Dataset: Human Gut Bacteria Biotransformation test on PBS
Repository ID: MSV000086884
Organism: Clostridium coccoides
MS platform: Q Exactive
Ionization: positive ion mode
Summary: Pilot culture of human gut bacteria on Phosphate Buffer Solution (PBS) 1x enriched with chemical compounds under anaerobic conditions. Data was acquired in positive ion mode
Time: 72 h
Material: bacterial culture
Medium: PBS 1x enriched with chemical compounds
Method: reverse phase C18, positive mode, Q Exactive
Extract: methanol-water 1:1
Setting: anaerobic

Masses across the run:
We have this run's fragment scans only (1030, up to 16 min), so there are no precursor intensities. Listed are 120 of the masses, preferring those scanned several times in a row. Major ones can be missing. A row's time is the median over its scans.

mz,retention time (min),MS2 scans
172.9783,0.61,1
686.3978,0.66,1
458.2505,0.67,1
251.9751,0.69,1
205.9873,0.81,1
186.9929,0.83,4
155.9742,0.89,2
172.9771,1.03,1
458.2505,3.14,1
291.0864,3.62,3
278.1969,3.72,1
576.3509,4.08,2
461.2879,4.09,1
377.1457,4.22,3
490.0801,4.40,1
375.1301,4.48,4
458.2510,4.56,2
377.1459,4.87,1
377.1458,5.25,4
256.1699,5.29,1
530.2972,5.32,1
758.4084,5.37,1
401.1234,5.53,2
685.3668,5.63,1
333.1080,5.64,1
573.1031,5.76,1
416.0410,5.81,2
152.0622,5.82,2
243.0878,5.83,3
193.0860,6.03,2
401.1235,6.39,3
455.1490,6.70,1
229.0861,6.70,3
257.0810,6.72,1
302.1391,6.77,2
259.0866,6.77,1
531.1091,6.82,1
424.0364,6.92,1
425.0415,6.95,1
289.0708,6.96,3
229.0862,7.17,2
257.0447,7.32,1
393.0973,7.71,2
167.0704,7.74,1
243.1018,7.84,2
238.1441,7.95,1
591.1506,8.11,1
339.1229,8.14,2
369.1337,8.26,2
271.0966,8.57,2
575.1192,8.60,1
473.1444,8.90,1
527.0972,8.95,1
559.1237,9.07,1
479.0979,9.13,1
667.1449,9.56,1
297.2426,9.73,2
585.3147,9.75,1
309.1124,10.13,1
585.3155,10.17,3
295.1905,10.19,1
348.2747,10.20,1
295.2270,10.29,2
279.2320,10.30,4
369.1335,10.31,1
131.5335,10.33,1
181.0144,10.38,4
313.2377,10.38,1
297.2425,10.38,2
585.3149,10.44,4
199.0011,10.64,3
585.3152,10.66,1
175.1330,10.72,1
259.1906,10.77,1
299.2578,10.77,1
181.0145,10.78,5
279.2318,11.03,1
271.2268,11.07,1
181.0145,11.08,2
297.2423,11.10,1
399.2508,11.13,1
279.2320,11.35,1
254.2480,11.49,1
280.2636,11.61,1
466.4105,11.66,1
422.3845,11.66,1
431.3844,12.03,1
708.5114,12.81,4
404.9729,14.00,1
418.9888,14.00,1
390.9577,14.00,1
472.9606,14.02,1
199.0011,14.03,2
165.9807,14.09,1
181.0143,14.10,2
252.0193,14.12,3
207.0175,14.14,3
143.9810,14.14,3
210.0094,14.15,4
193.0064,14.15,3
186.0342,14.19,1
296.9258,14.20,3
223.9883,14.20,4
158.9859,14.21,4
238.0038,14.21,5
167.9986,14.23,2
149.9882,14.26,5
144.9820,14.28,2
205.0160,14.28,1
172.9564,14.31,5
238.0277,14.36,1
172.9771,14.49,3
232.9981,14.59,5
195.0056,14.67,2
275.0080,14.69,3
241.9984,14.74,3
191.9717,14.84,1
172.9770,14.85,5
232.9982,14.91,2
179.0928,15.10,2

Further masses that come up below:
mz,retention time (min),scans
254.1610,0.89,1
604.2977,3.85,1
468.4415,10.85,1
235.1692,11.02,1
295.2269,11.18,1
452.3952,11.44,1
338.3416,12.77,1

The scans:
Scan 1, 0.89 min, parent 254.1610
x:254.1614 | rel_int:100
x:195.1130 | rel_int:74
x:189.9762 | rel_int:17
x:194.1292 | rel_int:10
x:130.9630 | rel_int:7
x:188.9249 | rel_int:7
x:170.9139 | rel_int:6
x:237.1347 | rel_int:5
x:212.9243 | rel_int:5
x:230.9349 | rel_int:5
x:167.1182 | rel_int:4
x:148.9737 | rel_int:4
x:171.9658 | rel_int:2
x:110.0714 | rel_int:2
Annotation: Tentatively Verpacamide A, NC(N)=NCCCC1NC(=O)C2CCCN2C1=O or a related isomer (C11H19N5O2, [M+H]+). (p = 0.69).
Peak assignments:
- 254.1614 = C11H20N5O2+ precursor
- 237.1347 = C11H17N4O2+ (NH3 lost)
- 195.1130 = C10H15N2O2+ (CH5N3 lost)
- 194.1292 = C10H16N3O+ (CH4N2O lost)
- 167.1182 = C9H15N2O+ (C2H5N3O lost)

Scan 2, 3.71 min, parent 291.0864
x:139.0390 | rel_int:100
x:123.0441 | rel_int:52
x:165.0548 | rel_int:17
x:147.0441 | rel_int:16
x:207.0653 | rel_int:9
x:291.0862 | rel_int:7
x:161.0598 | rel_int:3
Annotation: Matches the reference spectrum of epicatechin. Formula C15H14O6, ion [M+H]+, structure Oc1cc(O)c2c(c1)OC(c1ccc(O)c(O)c1)C(O)C2. Ambiguous: 3`,4,4`,5,7-Pentahydroxyflavan (Oc1cc(O)c2c(c1)OC(c1ccc(O)c(O)c1)CC2O) fits too.
Peak assignments:
- 291.0862 = C15H15O6+ precursor
- 207.0653 = C11H11O4+ (C4H4O2 lost)
- 165.0548 = C9H9O3+
- 161.0598 = C10H9O2+
- 147.0441 = C9H7O2+
- 139.0390 = C7H7O3+
- 123.0441 = C7H7O2+

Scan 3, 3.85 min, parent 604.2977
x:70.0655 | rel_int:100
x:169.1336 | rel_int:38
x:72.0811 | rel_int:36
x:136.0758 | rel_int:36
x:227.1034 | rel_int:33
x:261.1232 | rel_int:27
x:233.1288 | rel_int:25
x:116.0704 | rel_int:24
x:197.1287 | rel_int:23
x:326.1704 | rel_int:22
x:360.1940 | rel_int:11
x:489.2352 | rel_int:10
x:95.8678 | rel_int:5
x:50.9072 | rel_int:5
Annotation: [M+H]+ of C29H41N5O9; probably beta-casochemotide-1, CC(C)C(NC(=O)C1CCCN1C(=O)C(N)Cc1ccc(O)cc1)C(=O)NC(CCC(=O)O)C(=O)N1CCCC1C(=O)O or a near isomer. (p = 0.76). Class: Polypeptides.
Peak assignments:
- 489.2352 = C24H33N4O7+
- 326.1704 = C15H24N3O5+
- 261.1232 = C14H17N2O3+
- 233.1288 = C13H17N2O2+
- 227.1034 = C10H15N2O4+
- 197.1287 = C10H17N2O2+
- 169.1336 = C9H17N2O+
- 136.0758 = C8H10NO+
- 116.0704 = C5H10NO2+
- 72.0811 = C4H10N+
- 70.0655 = C4H8N+

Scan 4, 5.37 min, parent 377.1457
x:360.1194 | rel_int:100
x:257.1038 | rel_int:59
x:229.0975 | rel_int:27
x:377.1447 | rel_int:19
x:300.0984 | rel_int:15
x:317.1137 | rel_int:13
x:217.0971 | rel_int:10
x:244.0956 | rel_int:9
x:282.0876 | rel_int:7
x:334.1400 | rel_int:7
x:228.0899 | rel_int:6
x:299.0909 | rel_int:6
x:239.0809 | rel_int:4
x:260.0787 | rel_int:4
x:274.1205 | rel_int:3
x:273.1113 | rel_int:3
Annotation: [M+H]+ of C17H20N4O6, probably Riboflavin, Cc1cc2nc3c(=O)[nH]c(=O)nc-3n(CC(O)C(O)C(O)CO)c2cc1C. (p = 0.83).
Peak assignments:
- 377.1447 = C17H21N4O6+ precursor
- 360.1194 = C17H18N3O6+ (NH3 lost)
- 334.1400 = C16H20N3O5+ (HNCO lost)
- 317.1137 = C16H17N2O5+ (CH4N2O lost)
- 300.0984 = C15H14N3O4+ (C2H7NO2 lost)
- 282.0876 = C15H12N3O3+
- 257.1038 = C13H13N4O2+ (*Cn1c2nc(=O)[nH]c(=O)c-2nc2cc(C)c(C)cc21)
- 239.0809 = C14H11N2O2+
- 229.0975 = C13H13N2O2+
- 217.0971 = C12H13N2O2+
Structure candidates for C17H20N4O6 [M+H]+, most likely first:
- Riboflavin, Cc1cc2nc3c(=O)[nH]c(=O)nc-3n(CC(O)C(O)C(O)CO)c2cc1C, p=83%
- other, p=17%

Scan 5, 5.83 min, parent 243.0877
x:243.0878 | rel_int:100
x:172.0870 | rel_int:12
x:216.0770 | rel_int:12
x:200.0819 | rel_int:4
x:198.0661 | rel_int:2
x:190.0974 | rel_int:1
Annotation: Level 2: lumichrome | C12H10N4O2 | [M+H]+ | Cc1cc2nc3nc(O)nc(O)c3nc2cc1C.
Peak assignments:
- 243.0878 = C12H11N4O2+ precursor
- 216.0770 = C11H10N3O2+ (HCN lost)
- 200.0819 = C11H10N3O+ (HNCO lost)
- 198.0661 = C11H8N3O+ (CH3NO lost)
- 172.0870 = C10H10N3+ (C2HNO2 lost)

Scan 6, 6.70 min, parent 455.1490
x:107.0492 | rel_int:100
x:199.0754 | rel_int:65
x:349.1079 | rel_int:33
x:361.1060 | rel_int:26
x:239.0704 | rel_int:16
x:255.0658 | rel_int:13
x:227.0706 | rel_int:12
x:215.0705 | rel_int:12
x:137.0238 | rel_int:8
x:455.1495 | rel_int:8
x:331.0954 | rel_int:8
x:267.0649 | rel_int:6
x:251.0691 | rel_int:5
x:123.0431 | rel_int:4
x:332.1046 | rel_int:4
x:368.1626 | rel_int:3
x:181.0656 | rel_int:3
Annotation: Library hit: epsilon-viniferin; C28H22O6; [M+H]+; Oc1ccc(C=Cc2cc(O)cc3c2C(c2cc(O)cc(O)c2)C(c2ccc(O)cc2)O3)cc1.
Peak assignments:
- 455.1495 = C28H23O6+ precursor
- 349.1079 = C21H17O5+
- 267.0649 = C16H11O4+
- 255.0658 = C15H11O4+
- 239.0704 = C15H11O3+
- 227.0706 = C14H11O3+
- 215.0705 = C13H11O3+
- 199.0754 = C13H11O2+
- 137.0238 = C7H5O3+
- 107.0492 = C7H7O+

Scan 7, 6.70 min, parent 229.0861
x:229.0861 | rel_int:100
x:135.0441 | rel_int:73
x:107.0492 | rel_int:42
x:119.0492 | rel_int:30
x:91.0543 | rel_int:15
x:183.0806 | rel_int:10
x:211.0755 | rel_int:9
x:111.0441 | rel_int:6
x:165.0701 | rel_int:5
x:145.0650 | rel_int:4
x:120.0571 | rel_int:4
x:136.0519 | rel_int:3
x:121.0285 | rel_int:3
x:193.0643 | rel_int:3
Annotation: [M+H]+ of C14H12O3, probably O=C1C=C(C=Cc2ccc(O)cc2)C=C(O)C1. (p = 0.75).
Peak assignments:
- 229.0861 = C14H13O3+ precursor
- 211.0755 = C14H11O2+ (H2O lost)
- 193.0643 = C14H9O+ (2 H2O lost)
- 183.0806 = C13H11O+ (CH2O2 lost)
- 165.0701 = C13H9+ (CH2O2 + H2O lost)
- 145.0650 = C10H9O+ (C4H4O2 lost)
- 135.0441 = C8H7O2+ (*C=CC1=CC(=O)CC(O)=C1)
- 121.0285 = C7H5O2+
- 119.0492 = C8H7O+ (*C=Cc1ccc(O)cc1)
- 111.0441 = C6H7O2+ (*C1=CC(=O)CC(O)=C1)
- 107.0492 = C7H7O+
- 91.0543 = C7H7+ benzyl/tropylium
Structure candidates for C14H12O3 [M+H]+, most likely first:
- O=C1C=C(C=Cc2ccc(O)cc2)C=C(O)C1, p=75%
- other, p=25%

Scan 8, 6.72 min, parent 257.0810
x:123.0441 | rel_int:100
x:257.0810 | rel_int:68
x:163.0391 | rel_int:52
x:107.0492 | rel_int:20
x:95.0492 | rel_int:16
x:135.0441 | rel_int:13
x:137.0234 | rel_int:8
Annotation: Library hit: Dihydrodaidzein; C15H12O4; [M+H]+; O=C1c2ccc(O)cc2OCC1c1ccc(O)cc1.
Peak assignments:
- 257.0810 = C15H13O4+ precursor
- 163.0391 = C9H7O3+ (*C1COc2cc(O)ccc2C1=O)
- 137.0234 = C7H5O3+
- 135.0441 = C8H7O2+
- 123.0441 = C7H7O2+
- 107.0492 = C7H7O+
- 95.0492 = C6H7O+ (*c1ccc(O)cc1)

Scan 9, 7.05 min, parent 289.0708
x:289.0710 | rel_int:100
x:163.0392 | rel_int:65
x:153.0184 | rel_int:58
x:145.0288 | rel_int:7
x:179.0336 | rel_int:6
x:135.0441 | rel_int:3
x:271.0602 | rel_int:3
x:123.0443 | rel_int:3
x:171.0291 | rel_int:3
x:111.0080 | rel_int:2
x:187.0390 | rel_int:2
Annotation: Eriodictyol, C15H12O6, [M+H]+, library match (level 2). SMILES Oc1ccc(C2CC(=O)c3c(O)cc(O)cc3O2)cc1O Alternative with the same formula: O=C1c2cc(O)cc(O)c2OCC1c1ccc(O)c(O)c1.
Peak assignments:
- 289.0710 = C15H13O6+ precursor
- 271.0602 = C15H11O5+ (H2O lost)
- 187.0390 = C11H7O3+
- 179.0336 = C9H7O4+
- 171.0291 = C7H7O5+
- 163.0392 = C9H7O3+
- 153.0184 = C7H5O4+
- 145.0288 = C9H5O2+
- 135.0441 = C8H7O2+
- 123.0443 = C7H7O2+
- 111.0080 = C5H3O3+

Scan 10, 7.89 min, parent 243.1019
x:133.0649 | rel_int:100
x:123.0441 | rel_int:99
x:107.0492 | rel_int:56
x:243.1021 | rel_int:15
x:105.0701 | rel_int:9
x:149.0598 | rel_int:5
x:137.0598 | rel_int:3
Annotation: Equol, C15H14O3, [M+H]+, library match (level 2). SMILES Oc1ccc(C2COc3cc(O)ccc3C2)cc1.
Peak assignments:
- 243.1021 = C15H15O3+ precursor
- 149.0598 = C9H9O2+ (*C1COc2cc(O)ccc2C1)
- 137.0598 = C8H9O2+
- 133.0649 = C9H9O+
- 123.0441 = C7H7O2+
- 107.0492 = C7H7O+ hydroxybenzyl
- 105.0701 = C8H9+

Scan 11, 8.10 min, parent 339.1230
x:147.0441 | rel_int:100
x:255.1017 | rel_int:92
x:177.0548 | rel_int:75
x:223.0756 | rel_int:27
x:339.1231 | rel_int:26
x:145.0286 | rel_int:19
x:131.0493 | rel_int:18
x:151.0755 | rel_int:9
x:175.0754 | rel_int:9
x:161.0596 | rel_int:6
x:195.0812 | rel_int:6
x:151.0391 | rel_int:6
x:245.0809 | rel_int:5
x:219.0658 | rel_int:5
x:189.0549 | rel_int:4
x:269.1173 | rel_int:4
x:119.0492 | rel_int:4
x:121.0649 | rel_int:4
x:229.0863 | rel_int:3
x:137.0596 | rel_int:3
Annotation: [M+H]+, C20H18O5, COc1cc(C=CC(=O)CC(=O)C=Cc2ccc(O)cc2)ccc1O, Demethoxycurcumin [level 2].
Peak assignments:
- 339.1231 = C20H19O5+ precursor
- 269.1173 = C17H17O3+ (C3H2O2 lost)
- 255.1017 = C16H15O3+ (C4H4O2 lost)
- 229.0863 = C14H13O3+
- 223.0756 = C15H11O2+
- 219.0658 = C12H11O4+ (*C(=O)CC(=O)C=Cc1ccc(O)c(OC)c1)
- 195.0812 = C14H11O+
- 189.0549 = C11H9O3+
- 177.0548 = C10H9O3+ feruloyl acylium
- 175.0754 = C11H11O2+
- 161.0596 = C10H9O2+ (*CC(=O)C=Cc1ccc(O)cc1)
- 151.0755 = C9H11O2+
- 151.0391 = C8H7O3+
- 147.0441 = C9H7O2+ coumaroyl acylium
- 145.0286 = C9H5O2+
- 137.0596 = C8H9O2+
- 131.0493 = C9H7O+
- 121.0649 = C8H9O+ (*C=Cc1ccc(O)cc1)
- 119.0492 = C8H7O+ (*C=Cc1ccc(O)cc1)

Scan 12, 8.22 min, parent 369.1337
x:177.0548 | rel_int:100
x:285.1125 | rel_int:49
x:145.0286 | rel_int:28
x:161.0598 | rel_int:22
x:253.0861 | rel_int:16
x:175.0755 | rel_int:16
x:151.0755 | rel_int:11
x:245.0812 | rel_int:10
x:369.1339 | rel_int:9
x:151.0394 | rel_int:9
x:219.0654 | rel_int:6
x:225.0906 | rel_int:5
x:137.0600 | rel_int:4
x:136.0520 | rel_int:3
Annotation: Putatively curcumin (C21H20O6, [M+H]+): COc1cc(C=CC(=O)CC(=O)C=Cc2ccc(O)c(OC)c2)ccc1O The spectrum does not separate it from COc1ccc(C=CC(=O)CC(=O)C=Cc2cccc(O)c2OC)cc1O.
Peak assignments:
- 369.1339 = C21H21O6+ precursor
- 285.1125 = C17H17O4+ (C4H4O2 lost)
- 253.0861 = C16H13O3+
- 245.0812 = C14H13O4+
- 225.0906 = C15H13O2+
- 219.0654 = C12H11O4+
- 177.0548 = C10H9O3+
- 175.0755 = C11H11O2+
- 161.0598 = C10H9O2+
- 151.0755 = C9H11O2+
- 151.0394 = C8H7O3+
- 145.0286 = C9H5O2+
- 137.0600 = C8H9O2+

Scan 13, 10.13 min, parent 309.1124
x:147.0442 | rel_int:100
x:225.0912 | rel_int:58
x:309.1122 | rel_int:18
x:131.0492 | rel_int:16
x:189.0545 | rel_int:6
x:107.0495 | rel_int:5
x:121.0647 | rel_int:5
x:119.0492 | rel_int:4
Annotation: Neutral formula C19H16O4 ([M+H]+); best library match Bisdemethoxycurcumin, SMILES O=C(C=Cc1ccc(O)cc1)CC(=O)C=Cc1ccc(O)cc1. Could also be 5-hydroxy-1,7-bis(4-hydroxyphenyl)hepta-1,4,6-trien-3-one (O=C(C=Cc1ccc(O)cc1)C=C(O)C=Cc1ccc(O)cc1).
Peak assignments:
- 309.1122 = C19H17O4+ precursor
- 225.0912 = C15H13O2+ (C4H4O2 lost)
- 189.0545 = C11H9O3+
- 147.0442 = C9H7O2+
- 131.0492 = C9H7O+
- 121.0647 = C8H9O+
- 119.0492 = C8H7O+
- 107.0495 = C7H7O+

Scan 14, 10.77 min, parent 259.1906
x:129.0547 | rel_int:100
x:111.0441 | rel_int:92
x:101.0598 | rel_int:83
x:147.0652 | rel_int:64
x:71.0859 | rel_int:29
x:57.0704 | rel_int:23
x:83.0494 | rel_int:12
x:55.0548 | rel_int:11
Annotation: [M+H]+ of C14H26O4; probably Mono(2-ethylhexyl) adipate, CCCCC(CC)COC(=O)CCCCC(=O)O or a near isomer. (p = 0.83).
Peak assignments:
- 147.0652 = C6H11O4+
- 129.0547 = C6H9O3+
- 111.0441 = C6H7O2+
- 101.0598 = C5H9O2+
- 83.0494 = C5H7O+
- 71.0859 = C5H11+
- 57.0704 = C4H9+
- 55.0548 = C4H7+
Structure candidates for C14H26O4 [M+H]+, most likely first:
- Mono(2-ethylhexyl) adipate, CCCCC(CC)COC(=O)CCCCC(=O)O, p=40%
- Diisobutyl adipate, CC(C)COC(=O)CCCCC(=O)OCC(C)C, p=4%
- other, p=56%

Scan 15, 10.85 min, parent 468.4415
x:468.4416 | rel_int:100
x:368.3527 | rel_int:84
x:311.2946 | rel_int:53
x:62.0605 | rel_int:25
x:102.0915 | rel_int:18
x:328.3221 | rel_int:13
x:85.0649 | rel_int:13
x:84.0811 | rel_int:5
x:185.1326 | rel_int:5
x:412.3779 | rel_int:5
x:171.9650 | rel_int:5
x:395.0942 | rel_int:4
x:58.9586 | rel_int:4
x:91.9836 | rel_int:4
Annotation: [M+H]+ of C29H57NO3; probably CCCCCCCCCCCCCCCCCC(=O)OCCN1C(C)(C)CC(O)CC1(C)C or a near isomer. (p = 0.71).
Peak assignments:
- 468.4416 = C29H58NO3+ precursor
- 412.3779 = C25H50NO3+ (C4H8 lost)
- 368.3527 = C23H46NO2+
- 328.3221 = C20H42NO2+
- 311.2946 = C20H39O2+
- 185.1326 = C14H17+
- 102.0915 = C5H12NO+
- 85.0649 = C5H9O+
- 84.0811 = C5H10N+
- 62.0605 = C2H8NO+

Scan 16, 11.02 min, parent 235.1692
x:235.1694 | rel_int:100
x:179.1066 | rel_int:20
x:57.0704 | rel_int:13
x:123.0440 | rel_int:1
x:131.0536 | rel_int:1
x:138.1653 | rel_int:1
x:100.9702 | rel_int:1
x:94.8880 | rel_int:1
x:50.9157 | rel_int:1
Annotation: [M+H]+ of C15H22O2, probably 3,5-Ditert-butyl-4-hydroxybenzaldehyde, CC(C)(C)c1cc(C=O)cc(C(C)(C)C)c1O. (p = 0.88).
Peak assignments:
- 235.1694 = C15H23O2+ precursor
- 179.1066 = C11H15O2+ (*c1cc(C=O)cc(C(C)(C)C)c1O)
- 123.0440 = C7H7O2+
- 57.0704 = C4H9+ (*C(C)(C)C)
Structure candidates for C15H22O2 [M+H]+, most likely first:
- 3,5-Ditert-butyl-4-hydroxybenzaldehyde, CC(C)(C)c1cc(C=O)cc(C(C)(C)C)c1O, p=88%
- 3,5-Di-tert-butylsalicylaldehyde, CC(C)(C)c1cc(C=O)c(O)c(C(C)(C)C)c1, p=6%
- other, p=6%

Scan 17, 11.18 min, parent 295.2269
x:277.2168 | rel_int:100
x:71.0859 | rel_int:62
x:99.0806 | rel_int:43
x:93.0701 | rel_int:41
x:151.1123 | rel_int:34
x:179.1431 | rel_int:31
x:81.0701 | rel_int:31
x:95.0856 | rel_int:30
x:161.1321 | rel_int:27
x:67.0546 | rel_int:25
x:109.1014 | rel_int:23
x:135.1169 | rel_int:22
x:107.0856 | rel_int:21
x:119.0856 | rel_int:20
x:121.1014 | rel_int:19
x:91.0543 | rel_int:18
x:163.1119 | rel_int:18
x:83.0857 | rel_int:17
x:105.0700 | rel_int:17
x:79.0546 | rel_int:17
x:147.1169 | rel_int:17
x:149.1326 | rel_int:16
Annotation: A weak lead: FA 18:3;O, C18H30O3, [M+H]+. (p = 0.54).
Peak assignments:
- 277.2168 = C18H29O2+ (H2O lost)
- 179.1431 = C12H19O+
- 163.1119 = C11H15O+
- 161.1321 = C12H17+
- 151.1123 = C10H15O+
- 149.1326 = C11H17+
- 147.1169 = C11H15+
- 135.1169 = C10H15+
- 121.1014 = C9H13+
- 119.0856 = C9H11+
- 109.1014 = C8H13+
- 107.0856 = C8H11+
- 105.0700 = C8H9+
- 99.0806 = C6H11O+
- 95.0856 = C7H11+
- 93.0701 = C7H9+
- 91.0543 = C7H7+
- 83.0857 = C6H11+
- 81.0701 = C6H9+
- 79.0546 = C6H7+
- 71.0859 = C5H11+
- 67.0546 = C5H7+

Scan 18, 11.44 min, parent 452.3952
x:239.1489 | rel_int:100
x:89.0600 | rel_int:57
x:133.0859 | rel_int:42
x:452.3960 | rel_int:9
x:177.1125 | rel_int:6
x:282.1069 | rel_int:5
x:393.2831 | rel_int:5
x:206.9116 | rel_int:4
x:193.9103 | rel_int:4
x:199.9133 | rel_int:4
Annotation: [M+NH4]+ of C24H50O6; probably CCCCCCCCCCCCCCOCCOCCOCCOCCOCCO or a near isomer. (p = 0.74).
Peak assignments:
- 452.3960 = C24H54NO6+ precursor
- 239.1489 = C10H23O6+

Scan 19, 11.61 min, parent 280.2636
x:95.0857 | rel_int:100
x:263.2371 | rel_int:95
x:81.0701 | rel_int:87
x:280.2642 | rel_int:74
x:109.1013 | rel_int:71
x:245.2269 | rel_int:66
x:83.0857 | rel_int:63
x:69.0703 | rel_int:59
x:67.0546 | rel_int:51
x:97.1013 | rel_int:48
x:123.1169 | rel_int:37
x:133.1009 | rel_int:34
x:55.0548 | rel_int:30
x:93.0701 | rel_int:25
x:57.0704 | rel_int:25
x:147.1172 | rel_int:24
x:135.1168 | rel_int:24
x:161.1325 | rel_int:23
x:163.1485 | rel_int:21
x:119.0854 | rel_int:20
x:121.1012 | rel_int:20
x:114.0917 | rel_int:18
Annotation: A weak lead: FA 18:2 amide, C18H33NO, [M+H]+. (p = 0.66).
Peak assignments:
- 280.2642 = C18H34NO+ precursor
- 263.2371 = C18H31O+ (NH3 lost)
- 245.2269 = C18H29+ (H2O + NH3 lost)
- 163.1485 = C12H19+
- 147.1172 = C11H15+
- 135.1168 = C10H15+
- 133.1009 = C10H13+
- 123.1169 = C9H15+
- 121.1012 = C9H13+
- 119.0854 = C9H11+
- 114.0917 = C6H12NO+
- 109.1013 = C8H13+
- 97.1013 = C7H13+
- 95.0857 = C7H11+
- 93.0701 = C7H9+
- 83.0857 = C6H11+
- 81.0701 = C6H9+
- 69.0703 = C5H9+
- 67.0546 = C5H7+
- 57.0704 = C4H9+
- 55.0548 = C4H7+

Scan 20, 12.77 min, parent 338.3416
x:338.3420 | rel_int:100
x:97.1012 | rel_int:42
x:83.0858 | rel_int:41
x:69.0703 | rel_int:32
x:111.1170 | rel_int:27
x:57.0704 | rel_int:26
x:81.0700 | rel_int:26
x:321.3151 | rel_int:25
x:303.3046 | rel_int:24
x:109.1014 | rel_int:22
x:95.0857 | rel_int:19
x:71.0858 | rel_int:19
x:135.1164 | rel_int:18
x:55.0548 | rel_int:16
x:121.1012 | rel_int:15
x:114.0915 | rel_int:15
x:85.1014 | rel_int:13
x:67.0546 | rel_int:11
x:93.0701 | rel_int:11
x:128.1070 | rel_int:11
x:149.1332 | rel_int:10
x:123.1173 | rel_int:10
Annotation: [M+H]+ of FA 22:1 amide, C22H43NO; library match, given at the level the spectrum supports.
Peak assignments:
- 338.3420 = C22H44NO+ precursor
- 321.3151 = C22H41O+ (NH3 lost)
- 303.3046 = C22H39+ (H2O + NH3 lost)
- 149.1332 = C11H17+
- 135.1164 = C10H15+
- 128.1070 = C7H14NO+
- 123.1173 = C9H15+
- 121.1012 = C9H13+
- 114.0915 = C6H12NO+
- 111.1170 = C8H15+
- 109.1014 = C8H13+
- 97.1012 = C7H13+
- 95.0857 = C7H11+
- 93.0701 = C7H9+
- 85.1014 = C6H13+
- 83.0858 = C6H11+
- 81.0700 = C6H9+
- 71.0858 = C5H11+
- 69.0703 = C5H9+
- 67.0546 = C5H7+
- 57.0704 = C4H9+
- 55.0548 = C4H7+

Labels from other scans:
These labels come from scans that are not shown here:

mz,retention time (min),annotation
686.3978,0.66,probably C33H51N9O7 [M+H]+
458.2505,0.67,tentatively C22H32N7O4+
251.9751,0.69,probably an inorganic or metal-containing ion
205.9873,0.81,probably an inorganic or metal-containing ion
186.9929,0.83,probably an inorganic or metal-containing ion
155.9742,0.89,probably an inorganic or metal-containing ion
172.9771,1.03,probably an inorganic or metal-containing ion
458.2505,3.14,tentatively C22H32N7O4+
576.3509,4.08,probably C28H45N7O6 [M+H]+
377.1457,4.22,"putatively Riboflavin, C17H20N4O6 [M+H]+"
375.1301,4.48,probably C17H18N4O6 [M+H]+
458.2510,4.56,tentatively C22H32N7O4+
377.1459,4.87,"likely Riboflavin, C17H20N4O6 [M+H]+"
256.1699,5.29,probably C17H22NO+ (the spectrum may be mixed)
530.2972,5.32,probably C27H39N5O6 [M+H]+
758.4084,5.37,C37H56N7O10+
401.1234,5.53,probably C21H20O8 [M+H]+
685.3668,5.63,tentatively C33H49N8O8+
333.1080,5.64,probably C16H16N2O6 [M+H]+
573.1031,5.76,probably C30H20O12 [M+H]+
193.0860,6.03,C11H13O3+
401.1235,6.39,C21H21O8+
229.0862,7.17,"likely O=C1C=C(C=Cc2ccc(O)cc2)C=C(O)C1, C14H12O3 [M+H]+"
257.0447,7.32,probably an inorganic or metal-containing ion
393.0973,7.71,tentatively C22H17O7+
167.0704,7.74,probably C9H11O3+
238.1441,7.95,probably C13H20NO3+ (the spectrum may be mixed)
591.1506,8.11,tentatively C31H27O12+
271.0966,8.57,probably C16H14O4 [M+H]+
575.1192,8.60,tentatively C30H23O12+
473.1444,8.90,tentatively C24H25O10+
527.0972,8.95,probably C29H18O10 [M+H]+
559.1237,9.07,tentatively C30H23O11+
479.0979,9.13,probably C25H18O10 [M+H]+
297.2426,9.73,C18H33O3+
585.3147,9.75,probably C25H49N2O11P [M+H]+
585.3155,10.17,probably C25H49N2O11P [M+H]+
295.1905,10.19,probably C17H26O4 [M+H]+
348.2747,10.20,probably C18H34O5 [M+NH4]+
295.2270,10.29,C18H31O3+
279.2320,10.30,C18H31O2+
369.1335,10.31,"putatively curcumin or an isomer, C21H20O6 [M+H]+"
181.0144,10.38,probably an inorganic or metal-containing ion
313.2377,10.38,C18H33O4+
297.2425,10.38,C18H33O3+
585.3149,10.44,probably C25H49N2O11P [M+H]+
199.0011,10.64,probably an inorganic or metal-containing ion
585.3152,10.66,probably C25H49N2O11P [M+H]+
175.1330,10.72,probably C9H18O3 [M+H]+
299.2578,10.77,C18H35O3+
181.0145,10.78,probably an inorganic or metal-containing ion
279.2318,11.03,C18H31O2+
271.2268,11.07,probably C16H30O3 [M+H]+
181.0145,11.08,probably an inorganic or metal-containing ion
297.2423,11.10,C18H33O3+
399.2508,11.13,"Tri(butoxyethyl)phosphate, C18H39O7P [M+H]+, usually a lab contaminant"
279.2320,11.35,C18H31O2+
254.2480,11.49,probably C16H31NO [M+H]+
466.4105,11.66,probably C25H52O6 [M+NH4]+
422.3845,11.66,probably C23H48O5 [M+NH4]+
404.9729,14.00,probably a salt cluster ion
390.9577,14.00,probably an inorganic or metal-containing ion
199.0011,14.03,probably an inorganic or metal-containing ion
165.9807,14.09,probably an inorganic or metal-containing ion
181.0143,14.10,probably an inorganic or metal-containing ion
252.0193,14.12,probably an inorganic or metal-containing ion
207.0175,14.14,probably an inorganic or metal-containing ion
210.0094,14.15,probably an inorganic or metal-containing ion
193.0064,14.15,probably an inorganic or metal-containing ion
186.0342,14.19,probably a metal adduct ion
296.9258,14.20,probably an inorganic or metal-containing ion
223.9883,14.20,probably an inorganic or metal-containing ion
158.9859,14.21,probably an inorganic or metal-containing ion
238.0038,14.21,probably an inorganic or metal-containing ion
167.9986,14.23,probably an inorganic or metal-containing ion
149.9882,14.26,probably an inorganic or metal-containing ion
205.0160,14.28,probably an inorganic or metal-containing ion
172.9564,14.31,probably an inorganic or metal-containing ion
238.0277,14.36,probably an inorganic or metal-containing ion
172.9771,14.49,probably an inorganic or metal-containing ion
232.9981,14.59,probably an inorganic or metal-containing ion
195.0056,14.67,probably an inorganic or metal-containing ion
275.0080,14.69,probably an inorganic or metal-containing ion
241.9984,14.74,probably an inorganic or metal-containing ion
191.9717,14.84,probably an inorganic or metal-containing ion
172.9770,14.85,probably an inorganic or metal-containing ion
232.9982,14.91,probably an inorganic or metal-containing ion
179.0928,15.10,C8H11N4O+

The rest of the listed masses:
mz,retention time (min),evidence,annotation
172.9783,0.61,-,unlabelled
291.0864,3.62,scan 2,"putatively epicatechin or an isomer, C15H14O6 [M+H]+"
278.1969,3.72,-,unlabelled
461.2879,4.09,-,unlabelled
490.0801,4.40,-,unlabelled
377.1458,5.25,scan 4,"likely Riboflavin, C17H20N4O6 [M+H]+"
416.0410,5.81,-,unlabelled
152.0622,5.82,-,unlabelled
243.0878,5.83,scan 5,"putatively lumichrome, C12H10N4O2 [M+H]+"
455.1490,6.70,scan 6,"putatively epsilon-viniferin, C28H22O6 [M+H]+"
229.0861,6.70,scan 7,"likely O=C1C=C(C=Cc2ccc(O)cc2)C=C(O)C1, C14H12O3 [M+H]+"
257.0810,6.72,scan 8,"putatively Dihydrodaidzein, C15H12O4 [M+H]+"
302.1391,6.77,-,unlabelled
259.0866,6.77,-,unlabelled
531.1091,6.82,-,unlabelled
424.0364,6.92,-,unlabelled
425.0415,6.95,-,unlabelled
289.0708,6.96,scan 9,"putatively Eriodictyol or an isomer, C15H12O6 [M+H]+"
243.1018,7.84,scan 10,"putatively Equol, C15H14O3 [M+H]+"
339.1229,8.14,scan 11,"putatively Demethoxycurcumin, C20H18O5 [M+H]+"
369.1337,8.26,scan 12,"putatively curcumin or an isomer, C21H20O6 [M+H]+"
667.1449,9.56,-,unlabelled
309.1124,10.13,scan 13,"putatively Bisdemethoxycurcumin or an isomer, C19H16O4 [M+H]+"
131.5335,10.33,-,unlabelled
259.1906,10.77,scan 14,"likely Mono(2-ethylhexyl) adipate or an isomer, C14H26O4 [M+H]+, usually a lab contaminant"
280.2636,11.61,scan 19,"tentatively FA 18:2 amide, C18H33NO [M+H]+"
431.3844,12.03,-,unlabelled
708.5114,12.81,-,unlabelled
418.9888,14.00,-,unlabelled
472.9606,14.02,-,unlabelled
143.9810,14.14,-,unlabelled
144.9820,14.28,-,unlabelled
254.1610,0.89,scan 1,"tentatively Verpacamide A or an isomer, C11H19N5O2 [M+H]+"
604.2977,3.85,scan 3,"likely beta-casochemotide-1 or an isomer, C29H41N5O9 [M+H]+"
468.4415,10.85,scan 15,"likely CCCCCCCCCCCCCCCCCC(=O)OCCN1C(C)(C)CC(O)CC1(C)C or an isomer, C29H57NO3 [M+H]+, usually a lab contaminant"
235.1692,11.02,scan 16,"likely 3,5-Ditert-butyl-4-hydroxybenzaldehyde, C15H22O2 [M+H]+, usually a lab contaminant"
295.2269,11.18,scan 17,"tentatively FA 18:3;O, C18H30O3 [M+H]+"
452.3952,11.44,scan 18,"likely CCCCCCCCCCCCCCOCCOCCOCCOCCOCCO or an isomer, C24H50O6 [M+NH4]+, usually a lab contaminant"
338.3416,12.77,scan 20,"putatively FA 22:1 amide, C22H43NO [M+H]+, usually a lab contaminant"

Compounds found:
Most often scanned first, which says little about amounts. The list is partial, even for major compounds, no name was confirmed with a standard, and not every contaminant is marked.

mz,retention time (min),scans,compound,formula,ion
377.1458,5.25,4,likely Riboflavin,C17H20N4O6,[M+H]+
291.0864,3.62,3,putatively epicatechin or an isomer,C15H14O6,[M+H]+
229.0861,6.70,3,likely O=C1C=C(C=Cc2ccc(O)cc2)C=C(O)C1,C14H12O3,[M+H]+
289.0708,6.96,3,putatively Eriodictyol or an isomer,C15H12O6,[M+H]+
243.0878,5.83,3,putatively lumichrome,C12H10N4O2,[M+H]+
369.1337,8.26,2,putatively curcumin or an isomer,C21H20O6,[M+H]+
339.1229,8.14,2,putatively Demethoxycurcumin,C20H18O5,[M+H]+
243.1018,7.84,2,putatively Equol,C15H14O3,[M+H]+
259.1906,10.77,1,"likely Mono(2-ethylhexyl) adipate or an isomer, usually a lab contaminant",C14H26O4,[M+H]+
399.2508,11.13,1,"Tri(butoxyethyl)phosphate, usually a lab contaminant",C18H39O7P,[M+H]+
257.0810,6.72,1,putatively Dihydrodaidzein,C15H12O4,[M+H]+
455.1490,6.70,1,putatively epsilon-viniferin,C28H22O6,[M+H]+
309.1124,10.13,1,putatively Bisdemethoxycurcumin or an isomer,C19H16O4,[M+H]+
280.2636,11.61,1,tentatively FA 18:2 amide,C18H33NO,[M+H]+
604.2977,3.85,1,likely beta-casochemotide-1 or an isomer,C29H41N5O9,[M+H]+
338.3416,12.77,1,"putatively FA 22:1 amide, usually a lab contaminant",C22H43NO,[M+H]+
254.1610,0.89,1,tentatively Verpacamide A or an isomer,C11H19N5O2,[M+H]+
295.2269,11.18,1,tentatively FA 18:3;O,C18H30O3,[M+H]+
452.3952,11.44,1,"likely CCCCCCCCCCCCCCOCCOCCOCCOCCOCCO or an isomer, usually a lab contaminant",C24H50O6,[M+NH4]+
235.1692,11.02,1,"likely 3,5-Ditert-butyl-4-hydroxybenzaldehyde, usually a lab contaminant",C15H22O2,[M+H]+
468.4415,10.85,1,"likely CCCCCCCCCCCCCCCCCC(=O)OCCN1C(C)(C)CC(O)CC1(C)C or an isomer, usually a lab contaminant",C29H57NO3,[M+H]+